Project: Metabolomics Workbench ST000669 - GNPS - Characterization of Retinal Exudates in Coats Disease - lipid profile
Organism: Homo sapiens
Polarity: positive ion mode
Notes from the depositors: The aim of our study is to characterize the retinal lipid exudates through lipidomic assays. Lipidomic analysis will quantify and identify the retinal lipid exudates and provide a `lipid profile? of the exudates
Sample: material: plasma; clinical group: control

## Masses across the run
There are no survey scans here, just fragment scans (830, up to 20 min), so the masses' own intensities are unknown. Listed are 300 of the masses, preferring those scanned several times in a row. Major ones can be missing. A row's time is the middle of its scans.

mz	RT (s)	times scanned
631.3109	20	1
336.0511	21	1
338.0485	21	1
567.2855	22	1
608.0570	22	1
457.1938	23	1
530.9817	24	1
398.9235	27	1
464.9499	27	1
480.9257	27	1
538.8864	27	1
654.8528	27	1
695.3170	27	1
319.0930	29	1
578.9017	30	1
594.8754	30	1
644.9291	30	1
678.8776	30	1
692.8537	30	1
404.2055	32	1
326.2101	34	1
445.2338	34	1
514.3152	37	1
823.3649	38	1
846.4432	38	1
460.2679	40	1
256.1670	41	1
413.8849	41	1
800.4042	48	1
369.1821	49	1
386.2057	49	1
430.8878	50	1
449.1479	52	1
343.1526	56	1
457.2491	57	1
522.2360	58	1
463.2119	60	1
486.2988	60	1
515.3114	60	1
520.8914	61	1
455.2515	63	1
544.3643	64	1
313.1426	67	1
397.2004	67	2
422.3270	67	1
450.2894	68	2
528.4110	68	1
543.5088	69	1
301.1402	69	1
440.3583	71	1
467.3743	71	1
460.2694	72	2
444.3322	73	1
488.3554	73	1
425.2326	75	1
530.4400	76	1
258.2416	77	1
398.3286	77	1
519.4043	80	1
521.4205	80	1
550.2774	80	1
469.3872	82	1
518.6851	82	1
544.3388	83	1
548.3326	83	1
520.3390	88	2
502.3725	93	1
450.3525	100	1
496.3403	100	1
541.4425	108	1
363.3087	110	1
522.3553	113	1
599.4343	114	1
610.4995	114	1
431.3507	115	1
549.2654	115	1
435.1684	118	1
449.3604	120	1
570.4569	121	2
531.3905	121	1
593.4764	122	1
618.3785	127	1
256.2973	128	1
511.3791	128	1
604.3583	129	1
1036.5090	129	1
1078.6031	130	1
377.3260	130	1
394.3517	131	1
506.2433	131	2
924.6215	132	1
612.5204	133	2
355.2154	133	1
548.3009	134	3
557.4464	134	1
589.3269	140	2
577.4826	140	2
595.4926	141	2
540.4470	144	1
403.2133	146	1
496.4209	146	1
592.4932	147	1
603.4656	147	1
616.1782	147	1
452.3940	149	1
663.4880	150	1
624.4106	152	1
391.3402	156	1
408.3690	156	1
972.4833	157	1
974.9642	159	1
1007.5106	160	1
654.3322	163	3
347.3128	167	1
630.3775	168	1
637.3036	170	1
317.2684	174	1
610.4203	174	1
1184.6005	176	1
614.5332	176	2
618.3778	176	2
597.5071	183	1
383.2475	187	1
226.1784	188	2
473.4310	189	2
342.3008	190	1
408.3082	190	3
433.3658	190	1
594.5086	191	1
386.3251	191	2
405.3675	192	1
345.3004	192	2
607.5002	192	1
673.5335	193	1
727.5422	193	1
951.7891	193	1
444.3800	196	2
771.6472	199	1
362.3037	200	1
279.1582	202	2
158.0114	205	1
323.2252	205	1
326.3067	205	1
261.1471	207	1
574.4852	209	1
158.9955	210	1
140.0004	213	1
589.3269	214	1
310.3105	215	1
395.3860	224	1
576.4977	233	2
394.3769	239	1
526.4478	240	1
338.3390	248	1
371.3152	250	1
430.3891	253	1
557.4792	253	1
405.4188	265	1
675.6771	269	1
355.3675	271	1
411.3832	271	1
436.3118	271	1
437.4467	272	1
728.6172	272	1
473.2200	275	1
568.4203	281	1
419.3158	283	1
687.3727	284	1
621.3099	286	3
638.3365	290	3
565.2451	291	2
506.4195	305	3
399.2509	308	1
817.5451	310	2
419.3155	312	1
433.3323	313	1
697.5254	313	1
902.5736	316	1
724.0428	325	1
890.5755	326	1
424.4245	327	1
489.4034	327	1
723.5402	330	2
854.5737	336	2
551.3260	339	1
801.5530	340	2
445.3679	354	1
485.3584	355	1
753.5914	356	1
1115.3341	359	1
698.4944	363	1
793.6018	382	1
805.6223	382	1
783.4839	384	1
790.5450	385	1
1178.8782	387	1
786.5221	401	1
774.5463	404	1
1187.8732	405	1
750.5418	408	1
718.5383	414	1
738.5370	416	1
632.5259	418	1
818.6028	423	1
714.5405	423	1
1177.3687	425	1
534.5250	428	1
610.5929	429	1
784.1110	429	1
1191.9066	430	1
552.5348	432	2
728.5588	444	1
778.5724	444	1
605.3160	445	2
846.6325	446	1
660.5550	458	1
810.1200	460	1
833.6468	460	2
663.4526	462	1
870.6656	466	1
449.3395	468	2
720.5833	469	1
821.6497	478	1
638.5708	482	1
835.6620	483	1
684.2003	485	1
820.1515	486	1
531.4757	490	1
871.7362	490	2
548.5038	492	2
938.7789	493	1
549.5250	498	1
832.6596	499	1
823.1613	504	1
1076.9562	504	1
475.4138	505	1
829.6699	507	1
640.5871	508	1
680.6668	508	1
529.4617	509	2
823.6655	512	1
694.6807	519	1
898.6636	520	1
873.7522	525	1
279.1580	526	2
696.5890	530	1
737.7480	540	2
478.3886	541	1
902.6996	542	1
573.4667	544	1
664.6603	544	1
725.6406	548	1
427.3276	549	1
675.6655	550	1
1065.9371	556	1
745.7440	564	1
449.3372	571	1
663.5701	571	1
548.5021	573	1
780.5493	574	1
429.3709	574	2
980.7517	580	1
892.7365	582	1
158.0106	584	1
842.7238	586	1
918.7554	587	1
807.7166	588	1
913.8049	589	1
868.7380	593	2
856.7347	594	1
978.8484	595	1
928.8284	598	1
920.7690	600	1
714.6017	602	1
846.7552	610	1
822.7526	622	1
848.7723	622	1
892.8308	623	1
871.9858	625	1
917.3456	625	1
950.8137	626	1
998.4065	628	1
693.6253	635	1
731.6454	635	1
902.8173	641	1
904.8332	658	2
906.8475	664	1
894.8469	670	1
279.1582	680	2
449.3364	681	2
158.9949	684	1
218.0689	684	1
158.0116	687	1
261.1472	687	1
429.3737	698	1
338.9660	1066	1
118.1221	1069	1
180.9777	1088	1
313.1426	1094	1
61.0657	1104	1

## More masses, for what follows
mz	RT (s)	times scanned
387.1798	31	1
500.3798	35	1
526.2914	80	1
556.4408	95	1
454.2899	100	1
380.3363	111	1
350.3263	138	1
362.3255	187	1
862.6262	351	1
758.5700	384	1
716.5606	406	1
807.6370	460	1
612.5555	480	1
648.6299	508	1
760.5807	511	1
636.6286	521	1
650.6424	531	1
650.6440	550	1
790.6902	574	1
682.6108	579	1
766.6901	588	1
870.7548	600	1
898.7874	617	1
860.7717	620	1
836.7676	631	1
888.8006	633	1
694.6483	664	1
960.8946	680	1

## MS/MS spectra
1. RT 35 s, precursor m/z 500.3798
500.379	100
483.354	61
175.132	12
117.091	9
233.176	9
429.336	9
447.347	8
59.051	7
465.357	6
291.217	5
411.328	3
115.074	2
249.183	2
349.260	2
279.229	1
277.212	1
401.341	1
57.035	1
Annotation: [M+NH4]+ of C24H50O9; a weak lead is PPG (8), CC(O)COC(C)COC(C)COC(C)COC(C)COC(C)COC(C)COC(C)CO or something close to it. Class: Organooxygen compounds. A better scan would help confirm this.
Candidates for C24H50O9 [M+NH4]+, with the chance of each:
- 23% PPG (8), CC(O)COC(C)COC(C)COC(C)COC(C)COC(C)COC(C)COC(C)CO
- 77% not listed

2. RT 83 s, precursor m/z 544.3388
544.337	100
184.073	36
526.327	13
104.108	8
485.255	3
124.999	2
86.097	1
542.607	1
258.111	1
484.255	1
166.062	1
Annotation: Fragment formulas: 526.327 C28H49NO6P+, 184.073 C5H15NO4P+, 104.108 C5H14NO+. Fragments are those of a lysophosphatidylcholine. Mass fits LPC 20:4, C28H50NO7P, as [M+H]+.

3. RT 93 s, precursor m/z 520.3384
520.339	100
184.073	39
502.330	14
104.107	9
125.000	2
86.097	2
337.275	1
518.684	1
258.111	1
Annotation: Assigned ions: 502.330 C26H49NO6P+, 184.073 C5H15NO4P+, 125.000 C2H6O4P+, 104.107 C5H14NO+. LPC 18:2, C26H50NO7P, [M+H]+; lysophosphatidylcholine by its class-specific fragments.

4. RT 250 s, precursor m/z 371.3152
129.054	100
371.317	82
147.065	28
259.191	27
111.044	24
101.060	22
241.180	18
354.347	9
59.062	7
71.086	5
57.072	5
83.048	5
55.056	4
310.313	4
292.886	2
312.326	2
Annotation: Peaks explained: 147.065 C6H11O4+, 129.054 C6H9O3+. [M+H]+ of Di(2-ethylhexyl) adipate (C22H42O4); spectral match. CCCCC(CC)COC(=O)CCCCC(=O)OCC(CC)CCCC

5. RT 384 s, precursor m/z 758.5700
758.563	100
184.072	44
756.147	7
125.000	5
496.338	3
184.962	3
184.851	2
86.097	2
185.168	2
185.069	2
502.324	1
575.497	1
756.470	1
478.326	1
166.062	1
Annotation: Fragments: 496.338 C24H51NO7P+, 184.072 C5H15NO4P+, 125.000 C2H6O4P+. Level 3: PC 34:2 | C42H80NO8P | [M+H]+. Sum composition; the individual chains are not resolved.

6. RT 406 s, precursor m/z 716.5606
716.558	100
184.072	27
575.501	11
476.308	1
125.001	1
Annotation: Assigned ions: 575.501 C37H67O4+, 184.072 C5H15NO4P+. [M+H]+ of PC O-32:2, C40H78NO7P (rule-based lipid annotation).

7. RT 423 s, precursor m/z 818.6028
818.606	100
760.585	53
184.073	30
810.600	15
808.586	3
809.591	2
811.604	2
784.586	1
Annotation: [M+H]+ of PC O-40:7, C48H84NO7P (rule-based lipid annotation). Only the total of carbons and double bonds is known.

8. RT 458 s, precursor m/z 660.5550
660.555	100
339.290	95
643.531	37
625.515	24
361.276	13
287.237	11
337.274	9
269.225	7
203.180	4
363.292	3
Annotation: Fragment formulas: 643.531 C41H71O5+, 625.515 C41H69O4+, 339.290 C21H39O3+, 287.237 C20H31O+. DG 18:1_20:4, C41H70O5, [M+NH4]+; diacylglycerol by its class-specific fragments. Double-bond positions are not determined.

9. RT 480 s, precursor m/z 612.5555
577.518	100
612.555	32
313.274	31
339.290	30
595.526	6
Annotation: Fragments: 595.526 C37H71O5+, 577.518 C37H69O4+, 339.290 C21H39O3+, 313.274 C19H37O3+. Fragments are those of a diacylglycerol. Mass fits DG 16:0_18:1, C37H70O5, as [M+NH4]+. Double-bond positions are not determined.

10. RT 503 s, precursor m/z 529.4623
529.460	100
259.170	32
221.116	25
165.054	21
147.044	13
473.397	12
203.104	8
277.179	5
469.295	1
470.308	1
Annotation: Assigned product ions: 259.170 C17H23O2+, 221.116 C13H17O3+. [M+H]+ of C35H60O3; a weak lead is CCCCCCCCCCCCCCCCCCOC(=O)C=Cc1cc(C(C)(C)C)c(O)c(C(C)(C)C)c1 or something close to it.

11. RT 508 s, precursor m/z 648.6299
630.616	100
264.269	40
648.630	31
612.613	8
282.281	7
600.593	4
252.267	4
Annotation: Assigned ions: 630.616 C42H80NO2+, 282.281 C18H36NO+, 264.269 C18H34N+. Level 3: Cer 18:1;O2/24:1 | C42H81NO3 | [M+H]+.

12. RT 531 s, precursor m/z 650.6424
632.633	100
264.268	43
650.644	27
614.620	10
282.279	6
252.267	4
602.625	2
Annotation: Fragment formulas: 632.633 C42H82NO2+, 614.620 C42H80NO+, 282.279 C18H36NO+, 264.268 C18H34N+. Fragments are those of a ceramide. Mass fits Cer 18:1;O2/24:0, C42H83NO3, as [M+H]+. Double-bond positions are not determined.

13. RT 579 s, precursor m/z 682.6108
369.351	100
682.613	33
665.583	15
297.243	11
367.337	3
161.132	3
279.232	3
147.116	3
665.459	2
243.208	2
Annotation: Assigned ions: 665.583 C45H77O3+, 369.351 C27H45+, 297.243 C18H33O3+. Lipid CE 18:2;O (C45H76O3, [M+NH4]+); chains and positions are not fixed.

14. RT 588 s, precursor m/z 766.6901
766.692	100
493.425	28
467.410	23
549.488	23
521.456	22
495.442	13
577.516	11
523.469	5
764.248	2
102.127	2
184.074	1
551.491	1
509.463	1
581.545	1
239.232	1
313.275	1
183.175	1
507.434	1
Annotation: Level 3: TG 44:1 | C47H88O6 | [M+NH4]+.

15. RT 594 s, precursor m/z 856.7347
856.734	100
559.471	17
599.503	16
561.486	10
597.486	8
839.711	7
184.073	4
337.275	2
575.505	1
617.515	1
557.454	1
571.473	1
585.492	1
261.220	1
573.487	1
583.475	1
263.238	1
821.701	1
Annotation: Assigned product ions: 599.503 C39H67O4+, 561.486 C36H65O4+, 559.471 C36H63O4+. Level 3: TG 51:5 | C54H94O6 | [M+NH4]+. Only the total of carbons and double bonds is known.

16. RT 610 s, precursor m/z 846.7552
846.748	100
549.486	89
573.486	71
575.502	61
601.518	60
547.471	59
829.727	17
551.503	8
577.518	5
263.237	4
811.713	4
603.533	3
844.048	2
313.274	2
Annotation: Fragments: 601.518 C39H69O4+, 575.502 C37H67O4+, 573.486 C37H65O4+, 549.486 C35H65O4+. Level 3: TG 50:3 | C53H96O6 | [M+NH4]+.

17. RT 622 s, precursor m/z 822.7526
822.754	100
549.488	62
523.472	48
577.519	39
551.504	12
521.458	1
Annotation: Fragment formulas: 577.519 C37H69O4+, 549.488 C35H65O4+, 523.472 C33H63O4+. Level 3: TG 48:1 | C51H96O6 | [M+NH4]+. Only the total of carbons and double bonds is known.

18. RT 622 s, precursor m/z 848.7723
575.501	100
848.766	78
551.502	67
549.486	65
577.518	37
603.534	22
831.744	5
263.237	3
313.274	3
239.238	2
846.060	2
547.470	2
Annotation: Assigned ions: 575.501 C37H67O4+, 551.502 C35H67O4+, 549.486 C35H65O4+. Lipid: TG 50:2 (C53H98O6, [M+NH4]+). Only the total of carbons and double bonds is known.

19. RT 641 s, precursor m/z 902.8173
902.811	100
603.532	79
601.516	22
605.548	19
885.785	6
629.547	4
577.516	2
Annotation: Fragments: 603.532 C39H71O4+, 601.516 C39H69O4+. Level 3: TG 54:3 | C57H104O6 | [M+NH4]+. Sum composition; the individual chains are not resolved.

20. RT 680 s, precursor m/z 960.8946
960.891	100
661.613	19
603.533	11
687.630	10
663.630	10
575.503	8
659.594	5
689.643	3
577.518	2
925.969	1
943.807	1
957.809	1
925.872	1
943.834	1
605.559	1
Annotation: Assigned ions: 687.630 C45H83O4+, 661.613 C43H81O4+, 603.533 C39H71O4+. [M+NH4]+ of TG 58:2, C61H114O6 (rule-based lipid annotation). Sum composition; the individual chains are not resolved.

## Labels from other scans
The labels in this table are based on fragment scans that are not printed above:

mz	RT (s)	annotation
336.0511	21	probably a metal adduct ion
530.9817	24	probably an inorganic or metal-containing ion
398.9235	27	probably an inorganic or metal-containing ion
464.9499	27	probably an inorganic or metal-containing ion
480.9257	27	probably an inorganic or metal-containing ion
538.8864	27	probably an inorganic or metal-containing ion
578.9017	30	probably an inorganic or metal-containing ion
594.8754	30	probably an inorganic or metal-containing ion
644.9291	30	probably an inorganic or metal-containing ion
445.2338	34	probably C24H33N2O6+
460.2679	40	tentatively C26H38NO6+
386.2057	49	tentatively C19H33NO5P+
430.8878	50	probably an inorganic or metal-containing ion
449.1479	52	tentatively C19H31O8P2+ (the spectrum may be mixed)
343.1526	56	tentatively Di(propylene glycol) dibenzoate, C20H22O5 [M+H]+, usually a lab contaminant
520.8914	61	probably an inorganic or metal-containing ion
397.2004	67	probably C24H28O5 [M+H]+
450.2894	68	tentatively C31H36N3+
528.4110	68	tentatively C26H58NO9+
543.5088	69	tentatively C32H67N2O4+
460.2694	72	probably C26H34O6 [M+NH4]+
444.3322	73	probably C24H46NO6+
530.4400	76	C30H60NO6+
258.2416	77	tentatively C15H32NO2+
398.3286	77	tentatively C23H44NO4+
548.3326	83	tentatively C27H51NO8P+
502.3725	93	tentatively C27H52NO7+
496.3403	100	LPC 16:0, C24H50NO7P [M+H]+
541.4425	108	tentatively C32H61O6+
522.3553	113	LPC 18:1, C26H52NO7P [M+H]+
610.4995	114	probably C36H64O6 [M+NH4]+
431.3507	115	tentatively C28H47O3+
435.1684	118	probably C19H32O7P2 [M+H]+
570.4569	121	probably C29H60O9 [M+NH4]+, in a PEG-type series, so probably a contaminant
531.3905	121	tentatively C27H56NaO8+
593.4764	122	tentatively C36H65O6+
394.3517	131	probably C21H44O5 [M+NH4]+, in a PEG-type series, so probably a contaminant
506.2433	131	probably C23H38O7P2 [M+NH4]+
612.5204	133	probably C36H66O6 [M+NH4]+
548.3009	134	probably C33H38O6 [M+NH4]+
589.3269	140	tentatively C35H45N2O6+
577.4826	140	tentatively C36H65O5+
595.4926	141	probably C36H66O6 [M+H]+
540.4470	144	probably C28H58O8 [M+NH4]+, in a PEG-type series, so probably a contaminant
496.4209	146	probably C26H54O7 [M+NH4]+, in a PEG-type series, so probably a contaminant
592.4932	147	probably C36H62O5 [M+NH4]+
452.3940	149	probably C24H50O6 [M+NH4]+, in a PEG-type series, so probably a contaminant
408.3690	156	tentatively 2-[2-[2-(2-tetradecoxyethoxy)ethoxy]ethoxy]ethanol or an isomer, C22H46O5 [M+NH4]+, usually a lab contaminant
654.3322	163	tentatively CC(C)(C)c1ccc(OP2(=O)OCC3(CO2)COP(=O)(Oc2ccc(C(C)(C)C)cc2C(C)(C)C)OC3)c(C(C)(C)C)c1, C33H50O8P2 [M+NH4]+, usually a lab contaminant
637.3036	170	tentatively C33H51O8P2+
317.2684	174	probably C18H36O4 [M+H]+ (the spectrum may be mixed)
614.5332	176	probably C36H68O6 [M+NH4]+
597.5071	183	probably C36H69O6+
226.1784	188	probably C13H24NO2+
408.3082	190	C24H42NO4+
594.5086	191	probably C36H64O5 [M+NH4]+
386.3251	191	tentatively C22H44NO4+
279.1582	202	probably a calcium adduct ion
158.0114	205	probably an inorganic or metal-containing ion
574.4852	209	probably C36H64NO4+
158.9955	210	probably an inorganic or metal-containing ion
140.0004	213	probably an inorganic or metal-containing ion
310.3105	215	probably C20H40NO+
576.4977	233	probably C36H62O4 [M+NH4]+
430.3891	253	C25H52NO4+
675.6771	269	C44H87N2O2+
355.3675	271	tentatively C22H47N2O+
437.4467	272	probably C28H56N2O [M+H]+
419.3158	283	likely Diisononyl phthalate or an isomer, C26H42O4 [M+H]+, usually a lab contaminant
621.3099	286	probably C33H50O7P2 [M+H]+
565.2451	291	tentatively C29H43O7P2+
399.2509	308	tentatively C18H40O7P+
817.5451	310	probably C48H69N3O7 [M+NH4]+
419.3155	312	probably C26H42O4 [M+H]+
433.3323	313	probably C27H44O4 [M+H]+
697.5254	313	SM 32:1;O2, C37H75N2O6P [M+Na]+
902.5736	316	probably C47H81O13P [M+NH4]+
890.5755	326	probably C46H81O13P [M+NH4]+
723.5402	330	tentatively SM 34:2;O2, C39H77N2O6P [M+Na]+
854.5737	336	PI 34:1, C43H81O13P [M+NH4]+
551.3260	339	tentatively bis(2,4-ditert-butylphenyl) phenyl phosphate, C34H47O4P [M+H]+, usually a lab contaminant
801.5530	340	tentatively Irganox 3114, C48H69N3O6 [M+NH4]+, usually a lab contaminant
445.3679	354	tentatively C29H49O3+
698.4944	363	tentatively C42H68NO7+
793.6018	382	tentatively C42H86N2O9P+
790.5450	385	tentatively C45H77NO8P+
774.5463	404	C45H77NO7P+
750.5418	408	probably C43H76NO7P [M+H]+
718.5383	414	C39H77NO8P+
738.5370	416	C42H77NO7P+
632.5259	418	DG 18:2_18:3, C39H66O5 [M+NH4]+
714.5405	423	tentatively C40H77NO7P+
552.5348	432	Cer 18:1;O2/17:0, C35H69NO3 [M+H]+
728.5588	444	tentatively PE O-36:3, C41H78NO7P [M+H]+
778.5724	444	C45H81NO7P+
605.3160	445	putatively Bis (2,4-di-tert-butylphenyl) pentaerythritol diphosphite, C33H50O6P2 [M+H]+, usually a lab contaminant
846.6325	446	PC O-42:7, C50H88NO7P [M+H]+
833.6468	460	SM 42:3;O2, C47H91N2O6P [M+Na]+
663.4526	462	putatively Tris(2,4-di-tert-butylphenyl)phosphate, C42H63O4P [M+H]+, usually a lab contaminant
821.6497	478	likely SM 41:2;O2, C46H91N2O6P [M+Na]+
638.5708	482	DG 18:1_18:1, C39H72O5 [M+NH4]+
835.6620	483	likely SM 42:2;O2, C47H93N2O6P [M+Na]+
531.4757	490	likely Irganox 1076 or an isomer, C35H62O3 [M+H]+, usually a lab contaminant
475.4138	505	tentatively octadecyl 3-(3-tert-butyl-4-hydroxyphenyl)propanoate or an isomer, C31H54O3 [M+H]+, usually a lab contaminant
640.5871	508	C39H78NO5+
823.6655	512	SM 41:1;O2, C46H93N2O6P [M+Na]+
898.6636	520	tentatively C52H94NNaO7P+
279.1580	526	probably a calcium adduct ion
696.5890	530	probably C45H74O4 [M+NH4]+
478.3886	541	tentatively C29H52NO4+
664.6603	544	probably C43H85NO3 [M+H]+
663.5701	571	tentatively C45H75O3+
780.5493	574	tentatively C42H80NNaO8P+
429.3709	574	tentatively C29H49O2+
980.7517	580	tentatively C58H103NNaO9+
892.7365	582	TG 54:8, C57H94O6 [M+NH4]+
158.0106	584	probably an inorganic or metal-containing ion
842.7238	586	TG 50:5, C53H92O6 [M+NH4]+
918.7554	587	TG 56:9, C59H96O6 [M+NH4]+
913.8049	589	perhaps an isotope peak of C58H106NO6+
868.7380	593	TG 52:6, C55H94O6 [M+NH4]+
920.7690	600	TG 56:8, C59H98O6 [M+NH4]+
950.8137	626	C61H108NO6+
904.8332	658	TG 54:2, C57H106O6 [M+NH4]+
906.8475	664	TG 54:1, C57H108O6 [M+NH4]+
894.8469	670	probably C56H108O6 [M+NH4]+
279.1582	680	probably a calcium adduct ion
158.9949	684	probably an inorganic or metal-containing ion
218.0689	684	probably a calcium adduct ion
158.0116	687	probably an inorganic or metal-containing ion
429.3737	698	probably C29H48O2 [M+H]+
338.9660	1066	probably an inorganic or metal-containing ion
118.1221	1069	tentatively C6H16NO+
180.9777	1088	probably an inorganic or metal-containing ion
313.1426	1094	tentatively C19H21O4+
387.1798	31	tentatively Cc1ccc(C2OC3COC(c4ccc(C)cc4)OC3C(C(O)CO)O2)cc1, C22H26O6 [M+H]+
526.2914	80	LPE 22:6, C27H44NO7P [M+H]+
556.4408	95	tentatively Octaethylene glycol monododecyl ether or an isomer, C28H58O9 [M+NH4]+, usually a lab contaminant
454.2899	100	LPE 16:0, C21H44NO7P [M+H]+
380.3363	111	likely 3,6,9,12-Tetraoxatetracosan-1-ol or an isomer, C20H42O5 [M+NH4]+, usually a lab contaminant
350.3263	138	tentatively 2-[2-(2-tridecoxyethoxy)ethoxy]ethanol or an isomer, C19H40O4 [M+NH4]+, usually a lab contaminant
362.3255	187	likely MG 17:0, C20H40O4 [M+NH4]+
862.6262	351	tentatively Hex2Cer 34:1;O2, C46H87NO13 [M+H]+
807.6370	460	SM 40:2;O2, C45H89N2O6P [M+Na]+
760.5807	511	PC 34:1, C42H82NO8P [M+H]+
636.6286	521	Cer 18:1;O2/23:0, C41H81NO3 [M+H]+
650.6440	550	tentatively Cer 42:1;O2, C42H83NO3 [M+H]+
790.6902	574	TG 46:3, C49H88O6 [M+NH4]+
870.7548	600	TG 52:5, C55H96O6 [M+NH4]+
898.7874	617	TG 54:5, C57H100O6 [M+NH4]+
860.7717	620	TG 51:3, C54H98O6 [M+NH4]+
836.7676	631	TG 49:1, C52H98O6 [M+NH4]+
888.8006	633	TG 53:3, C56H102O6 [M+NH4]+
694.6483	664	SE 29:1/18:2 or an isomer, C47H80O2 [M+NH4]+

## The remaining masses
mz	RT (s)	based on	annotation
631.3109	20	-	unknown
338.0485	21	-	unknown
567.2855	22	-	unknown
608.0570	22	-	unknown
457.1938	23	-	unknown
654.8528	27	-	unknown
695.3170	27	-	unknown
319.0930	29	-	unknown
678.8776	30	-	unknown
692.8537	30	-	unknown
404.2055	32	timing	probably [M+NH4]+ of the molecule that gives 387.1798 (C22H26O6)
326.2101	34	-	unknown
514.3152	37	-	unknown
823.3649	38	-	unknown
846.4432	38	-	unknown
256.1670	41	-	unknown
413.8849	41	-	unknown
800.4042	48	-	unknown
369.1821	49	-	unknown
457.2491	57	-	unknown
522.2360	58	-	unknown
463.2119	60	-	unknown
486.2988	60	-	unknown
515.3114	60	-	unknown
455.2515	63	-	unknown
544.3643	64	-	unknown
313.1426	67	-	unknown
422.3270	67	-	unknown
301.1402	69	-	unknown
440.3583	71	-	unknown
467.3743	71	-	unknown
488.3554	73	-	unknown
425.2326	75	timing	probably [M+H-H2O]+ of the molecule that gives 460.2694 (C26H34O6)
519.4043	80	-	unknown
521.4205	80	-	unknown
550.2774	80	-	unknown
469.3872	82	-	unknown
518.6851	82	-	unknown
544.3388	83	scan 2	LPC 20:4, C28H50NO7P [M+H]+
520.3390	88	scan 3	LPC 18:2, C26H50NO7P [M+H]+
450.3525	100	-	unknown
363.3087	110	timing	probably [M+H]+ of the molecule that gives 380.3363 (likely 3,6,9,12-Tetraoxatetracosan-1-ol or an isomer), usually a lab contaminant
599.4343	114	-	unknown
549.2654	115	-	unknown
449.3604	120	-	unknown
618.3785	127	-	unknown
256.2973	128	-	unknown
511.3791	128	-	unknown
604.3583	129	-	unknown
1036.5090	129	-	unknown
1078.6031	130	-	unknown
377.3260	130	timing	probably [M+H]+ of the molecule that gives 394.3517 (C21H44O5), in a PEG-type series, so probably a contaminant
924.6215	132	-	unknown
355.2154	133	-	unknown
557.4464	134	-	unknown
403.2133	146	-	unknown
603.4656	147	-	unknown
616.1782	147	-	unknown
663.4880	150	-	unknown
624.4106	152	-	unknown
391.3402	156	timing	probably [M+H]+ of the molecule that gives 408.3690 (C22H46O5), usually a lab contaminant
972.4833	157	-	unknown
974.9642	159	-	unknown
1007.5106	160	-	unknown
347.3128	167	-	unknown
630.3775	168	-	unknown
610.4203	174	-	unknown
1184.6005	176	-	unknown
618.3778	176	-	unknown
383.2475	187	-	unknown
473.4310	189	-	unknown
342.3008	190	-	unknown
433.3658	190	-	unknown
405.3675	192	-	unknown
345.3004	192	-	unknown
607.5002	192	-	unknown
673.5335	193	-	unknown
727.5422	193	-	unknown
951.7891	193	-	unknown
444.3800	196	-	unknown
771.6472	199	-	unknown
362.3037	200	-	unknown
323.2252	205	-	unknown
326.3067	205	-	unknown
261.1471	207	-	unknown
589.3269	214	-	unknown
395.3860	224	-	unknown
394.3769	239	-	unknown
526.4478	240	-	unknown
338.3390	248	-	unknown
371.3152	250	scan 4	putatively Di(2-ethylhexyl) adipate, C22H42O4 [M+H]+, usually a lab contaminant
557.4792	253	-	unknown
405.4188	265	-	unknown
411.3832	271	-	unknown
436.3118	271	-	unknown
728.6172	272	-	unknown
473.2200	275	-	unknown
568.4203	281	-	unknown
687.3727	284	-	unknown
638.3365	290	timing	probably [M+NH4]+ of the molecule that gives 621.3099 (C33H50O7P2)
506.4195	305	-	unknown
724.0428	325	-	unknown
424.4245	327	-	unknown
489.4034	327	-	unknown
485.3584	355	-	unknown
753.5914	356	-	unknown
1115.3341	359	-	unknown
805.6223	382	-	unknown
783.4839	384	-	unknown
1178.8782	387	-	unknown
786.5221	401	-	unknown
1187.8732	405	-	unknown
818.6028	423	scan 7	PC O-40:7, C48H84NO7P [M+H]+
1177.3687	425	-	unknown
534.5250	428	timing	probably [M+H-H2O]+ of the molecule that gives 552.5348 (Cer 18:1;O2/17:0)
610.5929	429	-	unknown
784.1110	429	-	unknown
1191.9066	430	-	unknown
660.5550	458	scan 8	DG 18:1_20:4, C41H70O5 [M+NH4]+
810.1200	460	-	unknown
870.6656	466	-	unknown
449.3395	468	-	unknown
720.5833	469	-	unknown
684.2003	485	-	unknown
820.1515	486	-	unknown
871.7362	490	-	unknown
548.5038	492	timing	probably [M+NH4]+ of the molecule that gives 531.4757 (likely Irganox 1076 or an isomer), usually a lab contaminant
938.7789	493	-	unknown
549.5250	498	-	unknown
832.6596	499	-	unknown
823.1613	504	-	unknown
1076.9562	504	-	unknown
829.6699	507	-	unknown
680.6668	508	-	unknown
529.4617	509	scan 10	tentatively CCCCCCCCCCCCCCCCCCOC(=O)C=Cc1cc(C(C)(C)C)c(O)c(C(C)(C)C)c1 or an isomer, C35H60O3 [M+H]+, usually a lab contaminant
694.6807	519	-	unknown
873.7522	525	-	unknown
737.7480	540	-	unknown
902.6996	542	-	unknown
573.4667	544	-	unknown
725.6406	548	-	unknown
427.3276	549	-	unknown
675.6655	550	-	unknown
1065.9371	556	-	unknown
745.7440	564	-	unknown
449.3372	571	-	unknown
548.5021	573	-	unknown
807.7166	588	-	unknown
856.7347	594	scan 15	TG 51:5, C54H94O6 [M+NH4]+
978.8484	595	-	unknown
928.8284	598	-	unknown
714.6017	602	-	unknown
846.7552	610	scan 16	TG 50:3, C53H96O6 [M+NH4]+
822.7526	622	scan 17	TG 48:1, C51H96O6 [M+NH4]+
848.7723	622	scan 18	TG 50:2, C53H98O6 [M+NH4]+
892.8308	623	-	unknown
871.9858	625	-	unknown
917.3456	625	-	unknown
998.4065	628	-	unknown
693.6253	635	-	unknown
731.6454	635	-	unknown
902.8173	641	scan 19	TG 54:3, C57H104O6 [M+NH4]+
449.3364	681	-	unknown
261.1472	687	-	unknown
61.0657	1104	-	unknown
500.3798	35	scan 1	tentatively PPG (8) or an isomer, C24H50O9 [M+NH4]+, usually a lab contaminant
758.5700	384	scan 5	PC 34:2, C42H80NO8P [M+H]+
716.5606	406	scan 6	PC O-32:2, C40H78NO7P [M+H]+
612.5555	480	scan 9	DG 16:0_18:1, C37H70O5 [M+NH4]+
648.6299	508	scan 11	Cer 18:1;O2/24:1, C42H81NO3 [M+H]+
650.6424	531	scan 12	Cer 18:1;O2/24:0, C42H83NO3 [M+H]+
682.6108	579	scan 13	CE 18:2;O, C45H76O3 [M+NH4]+
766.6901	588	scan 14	TG 44:1, C47H88O6 [M+NH4]+
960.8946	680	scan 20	TG 58:2, C61H114O6 [M+NH4]+

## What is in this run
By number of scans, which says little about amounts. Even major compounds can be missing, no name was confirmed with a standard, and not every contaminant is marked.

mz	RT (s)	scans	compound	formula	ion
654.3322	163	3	tentatively CC(C)(C)c1ccc(OP2(=O)OCC3(CO2)COP(=O)(Oc2ccc(C(C)(C)C)cc2C(C)(C)C)OC3)c(C(C)(C)C)c1, usually a lab contaminant	C33H50O8P2	[M+NH4]+
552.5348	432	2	Cer 18:1;O2/17:0	C35H69NO3	[M+H]+
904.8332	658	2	TG 54:2	C57H106O6	[M+NH4]+
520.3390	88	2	LPC 18:2	C26H50NO7P	[M+H]+
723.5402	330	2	tentatively SM 34:2;O2	C39H77N2O6P	[M+Na]+
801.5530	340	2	tentatively Irganox 3114, usually a lab contaminant	C48H69N3O6	[M+NH4]+
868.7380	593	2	TG 52:6	C55H94O6	[M+NH4]+
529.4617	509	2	tentatively CCCCCCCCCCCCCCCCCCOC(=O)C=Cc1cc(C(C)(C)C)c(O)c(C(C)(C)C)c1 or an isomer, usually a lab contaminant	C35H60O3	[M+H]+
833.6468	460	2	SM 42:3;O2	C47H91N2O6P	[M+Na]+
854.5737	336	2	PI 34:1	C43H81O13P	[M+NH4]+
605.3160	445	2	putatively Bis (2,4-di-tert-butylphenyl) pentaerythritol diphosphite, usually a lab contaminant	C33H50O6P2	[M+H]+
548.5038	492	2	likely Irganox 1076 or an isomer, usually a lab contaminant	C35H62O3	probably [M+NH4]+
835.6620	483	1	likely SM 42:2;O2	C47H93N2O6P	[M+Na]+
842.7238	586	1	TG 50:5	C53H92O6	[M+NH4]+
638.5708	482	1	DG 18:1_18:1	C39H72O5	[M+NH4]+
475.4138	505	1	tentatively octadecyl 3-(3-tert-butyl-4-hydroxyphenyl)propanoate or an isomer, usually a lab contaminant	C31H54O3	[M+H]+
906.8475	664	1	TG 54:1	C57H108O6	[M+NH4]+
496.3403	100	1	LPC 16:0	C24H50NO7P	[M+H]+
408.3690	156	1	tentatively 2-[2-[2-(2-tetradecoxyethoxy)ethoxy]ethoxy]ethanol or an isomer, usually a lab contaminant	C22H46O5	[M+NH4]+
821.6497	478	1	likely SM 41:2;O2	C46H91N2O6P	[M+Na]+
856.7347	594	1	TG 51:5	C54H94O6	[M+NH4]+
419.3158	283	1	likely Diisononyl phthalate or an isomer, usually a lab contaminant	C26H42O4	[M+H]+
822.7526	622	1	TG 48:1	C51H96O6	[M+NH4]+
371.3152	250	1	putatively Di(2-ethylhexyl) adipate, usually a lab contaminant	C22H42O4	[M+H]+
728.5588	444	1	tentatively PE O-36:3	C41H78NO7P	[M+H]+
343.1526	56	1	tentatively Di(propylene glycol) dibenzoate, usually a lab contaminant	C20H22O5	[M+H]+
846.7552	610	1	TG 50:3	C53H96O6	[M+NH4]+
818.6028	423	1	PC O-40:7	C48H84NO7P	[M+H]+
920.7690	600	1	TG 56:8	C59H98O6	[M+NH4]+
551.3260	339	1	tentatively bis(2,4-ditert-butylphenyl) phenyl phosphate, usually a lab contaminant	C34H47O4P	[M+H]+
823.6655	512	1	SM 41:1;O2	C46H93N2O6P	[M+Na]+
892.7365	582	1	TG 54:8	C57H94O6	[M+NH4]+
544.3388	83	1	LPC 20:4	C28H50NO7P	[M+H]+
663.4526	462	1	putatively Tris(2,4-di-tert-butylphenyl)phosphate, usually a lab contaminant	C42H63O4P	[M+H]+
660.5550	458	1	DG 18:1_20:4	C41H70O5	[M+NH4]+
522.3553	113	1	LPC 18:1	C26H52NO7P	[M+H]+
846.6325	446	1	PC O-42:7	C50H88NO7P	[M+H]+
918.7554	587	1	TG 56:9	C59H96O6	[M+NH4]+
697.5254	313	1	SM 32:1;O2	C37H75N2O6P	[M+Na]+
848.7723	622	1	TG 50:2	C53H98O6	[M+NH4]+
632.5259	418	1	DG 18:2_18:3	C39H66O5	[M+NH4]+
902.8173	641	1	TG 54:3	C57H104O6	[M+NH4]+
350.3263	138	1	tentatively 2-[2-(2-tridecoxyethoxy)ethoxy]ethanol or an isomer, usually a lab contaminant	C19H40O4	[M+NH4]+
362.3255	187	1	likely MG 17:0	C20H40O4	[M+NH4]+
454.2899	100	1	LPE 16:0	C21H44NO7P	[M+H]+
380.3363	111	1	likely 3,6,9,12-Tetraoxatetracosan-1-ol or an isomer, usually a lab contaminant	C20H42O5	[M+NH4]+
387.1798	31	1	tentatively Cc1ccc(C2OC3COC(c4ccc(C)cc4)OC3C(C(O)CO)O2)cc1	C22H26O6	[M+H]+
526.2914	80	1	LPE 22:6	C27H44NO7P	[M+H]+
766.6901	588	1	TG 44:1	C47H88O6	[M+NH4]+
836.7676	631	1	TG 49:1	C52H98O6	[M+NH4]+
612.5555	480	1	DG 16:0_18:1	C37H70O5	[M+NH4]+
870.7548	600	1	TG 52:5	C55H96O6	[M+NH4]+
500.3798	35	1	tentatively PPG (8) or an isomer, usually a lab contaminant	C24H50O9	[M+NH4]+
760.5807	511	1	PC 34:1	C42H82NO8P	[M+H]+
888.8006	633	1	TG 53:3	C56H102O6	[M+NH4]+
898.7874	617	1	TG 54:5	C57H100O6	[M+NH4]+
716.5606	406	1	PC O-32:2	C40H78NO7P	[M+H]+
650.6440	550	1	tentatively Cer 42:1;O2	C42H83NO3	[M+H]+
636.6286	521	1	Cer 18:1;O2/23:0	C41H81NO3	[M+H]+
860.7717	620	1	TG 51:3	C54H98O6	[M+NH4]+
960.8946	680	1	TG 58:2	C61H114O6	[M+NH4]+
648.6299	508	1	Cer 18:1;O2/24:1	C42H81NO3	[M+H]+
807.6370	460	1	SM 40:2;O2	C45H89N2O6P	[M+Na]+
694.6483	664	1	SE 29:1/18:2 or an isomer	C47H80O2	[M+NH4]+
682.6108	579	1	CE 18:2;O	C45H76O3	[M+NH4]+
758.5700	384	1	PC 34:2	C42H80NO8P	[M+H]+
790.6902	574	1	TG 46:3	C49H88O6	[M+NH4]+
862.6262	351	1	tentatively Hex2Cer 34:1;O2	C46H87NO13	[M+H]+
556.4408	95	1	tentatively Octaethylene glycol monododecyl ether or an isomer, usually a lab contaminant	C28H58O9	[M+NH4]+
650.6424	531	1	Cer 18:1;O2/24:0	C42H83NO3	[M+H]+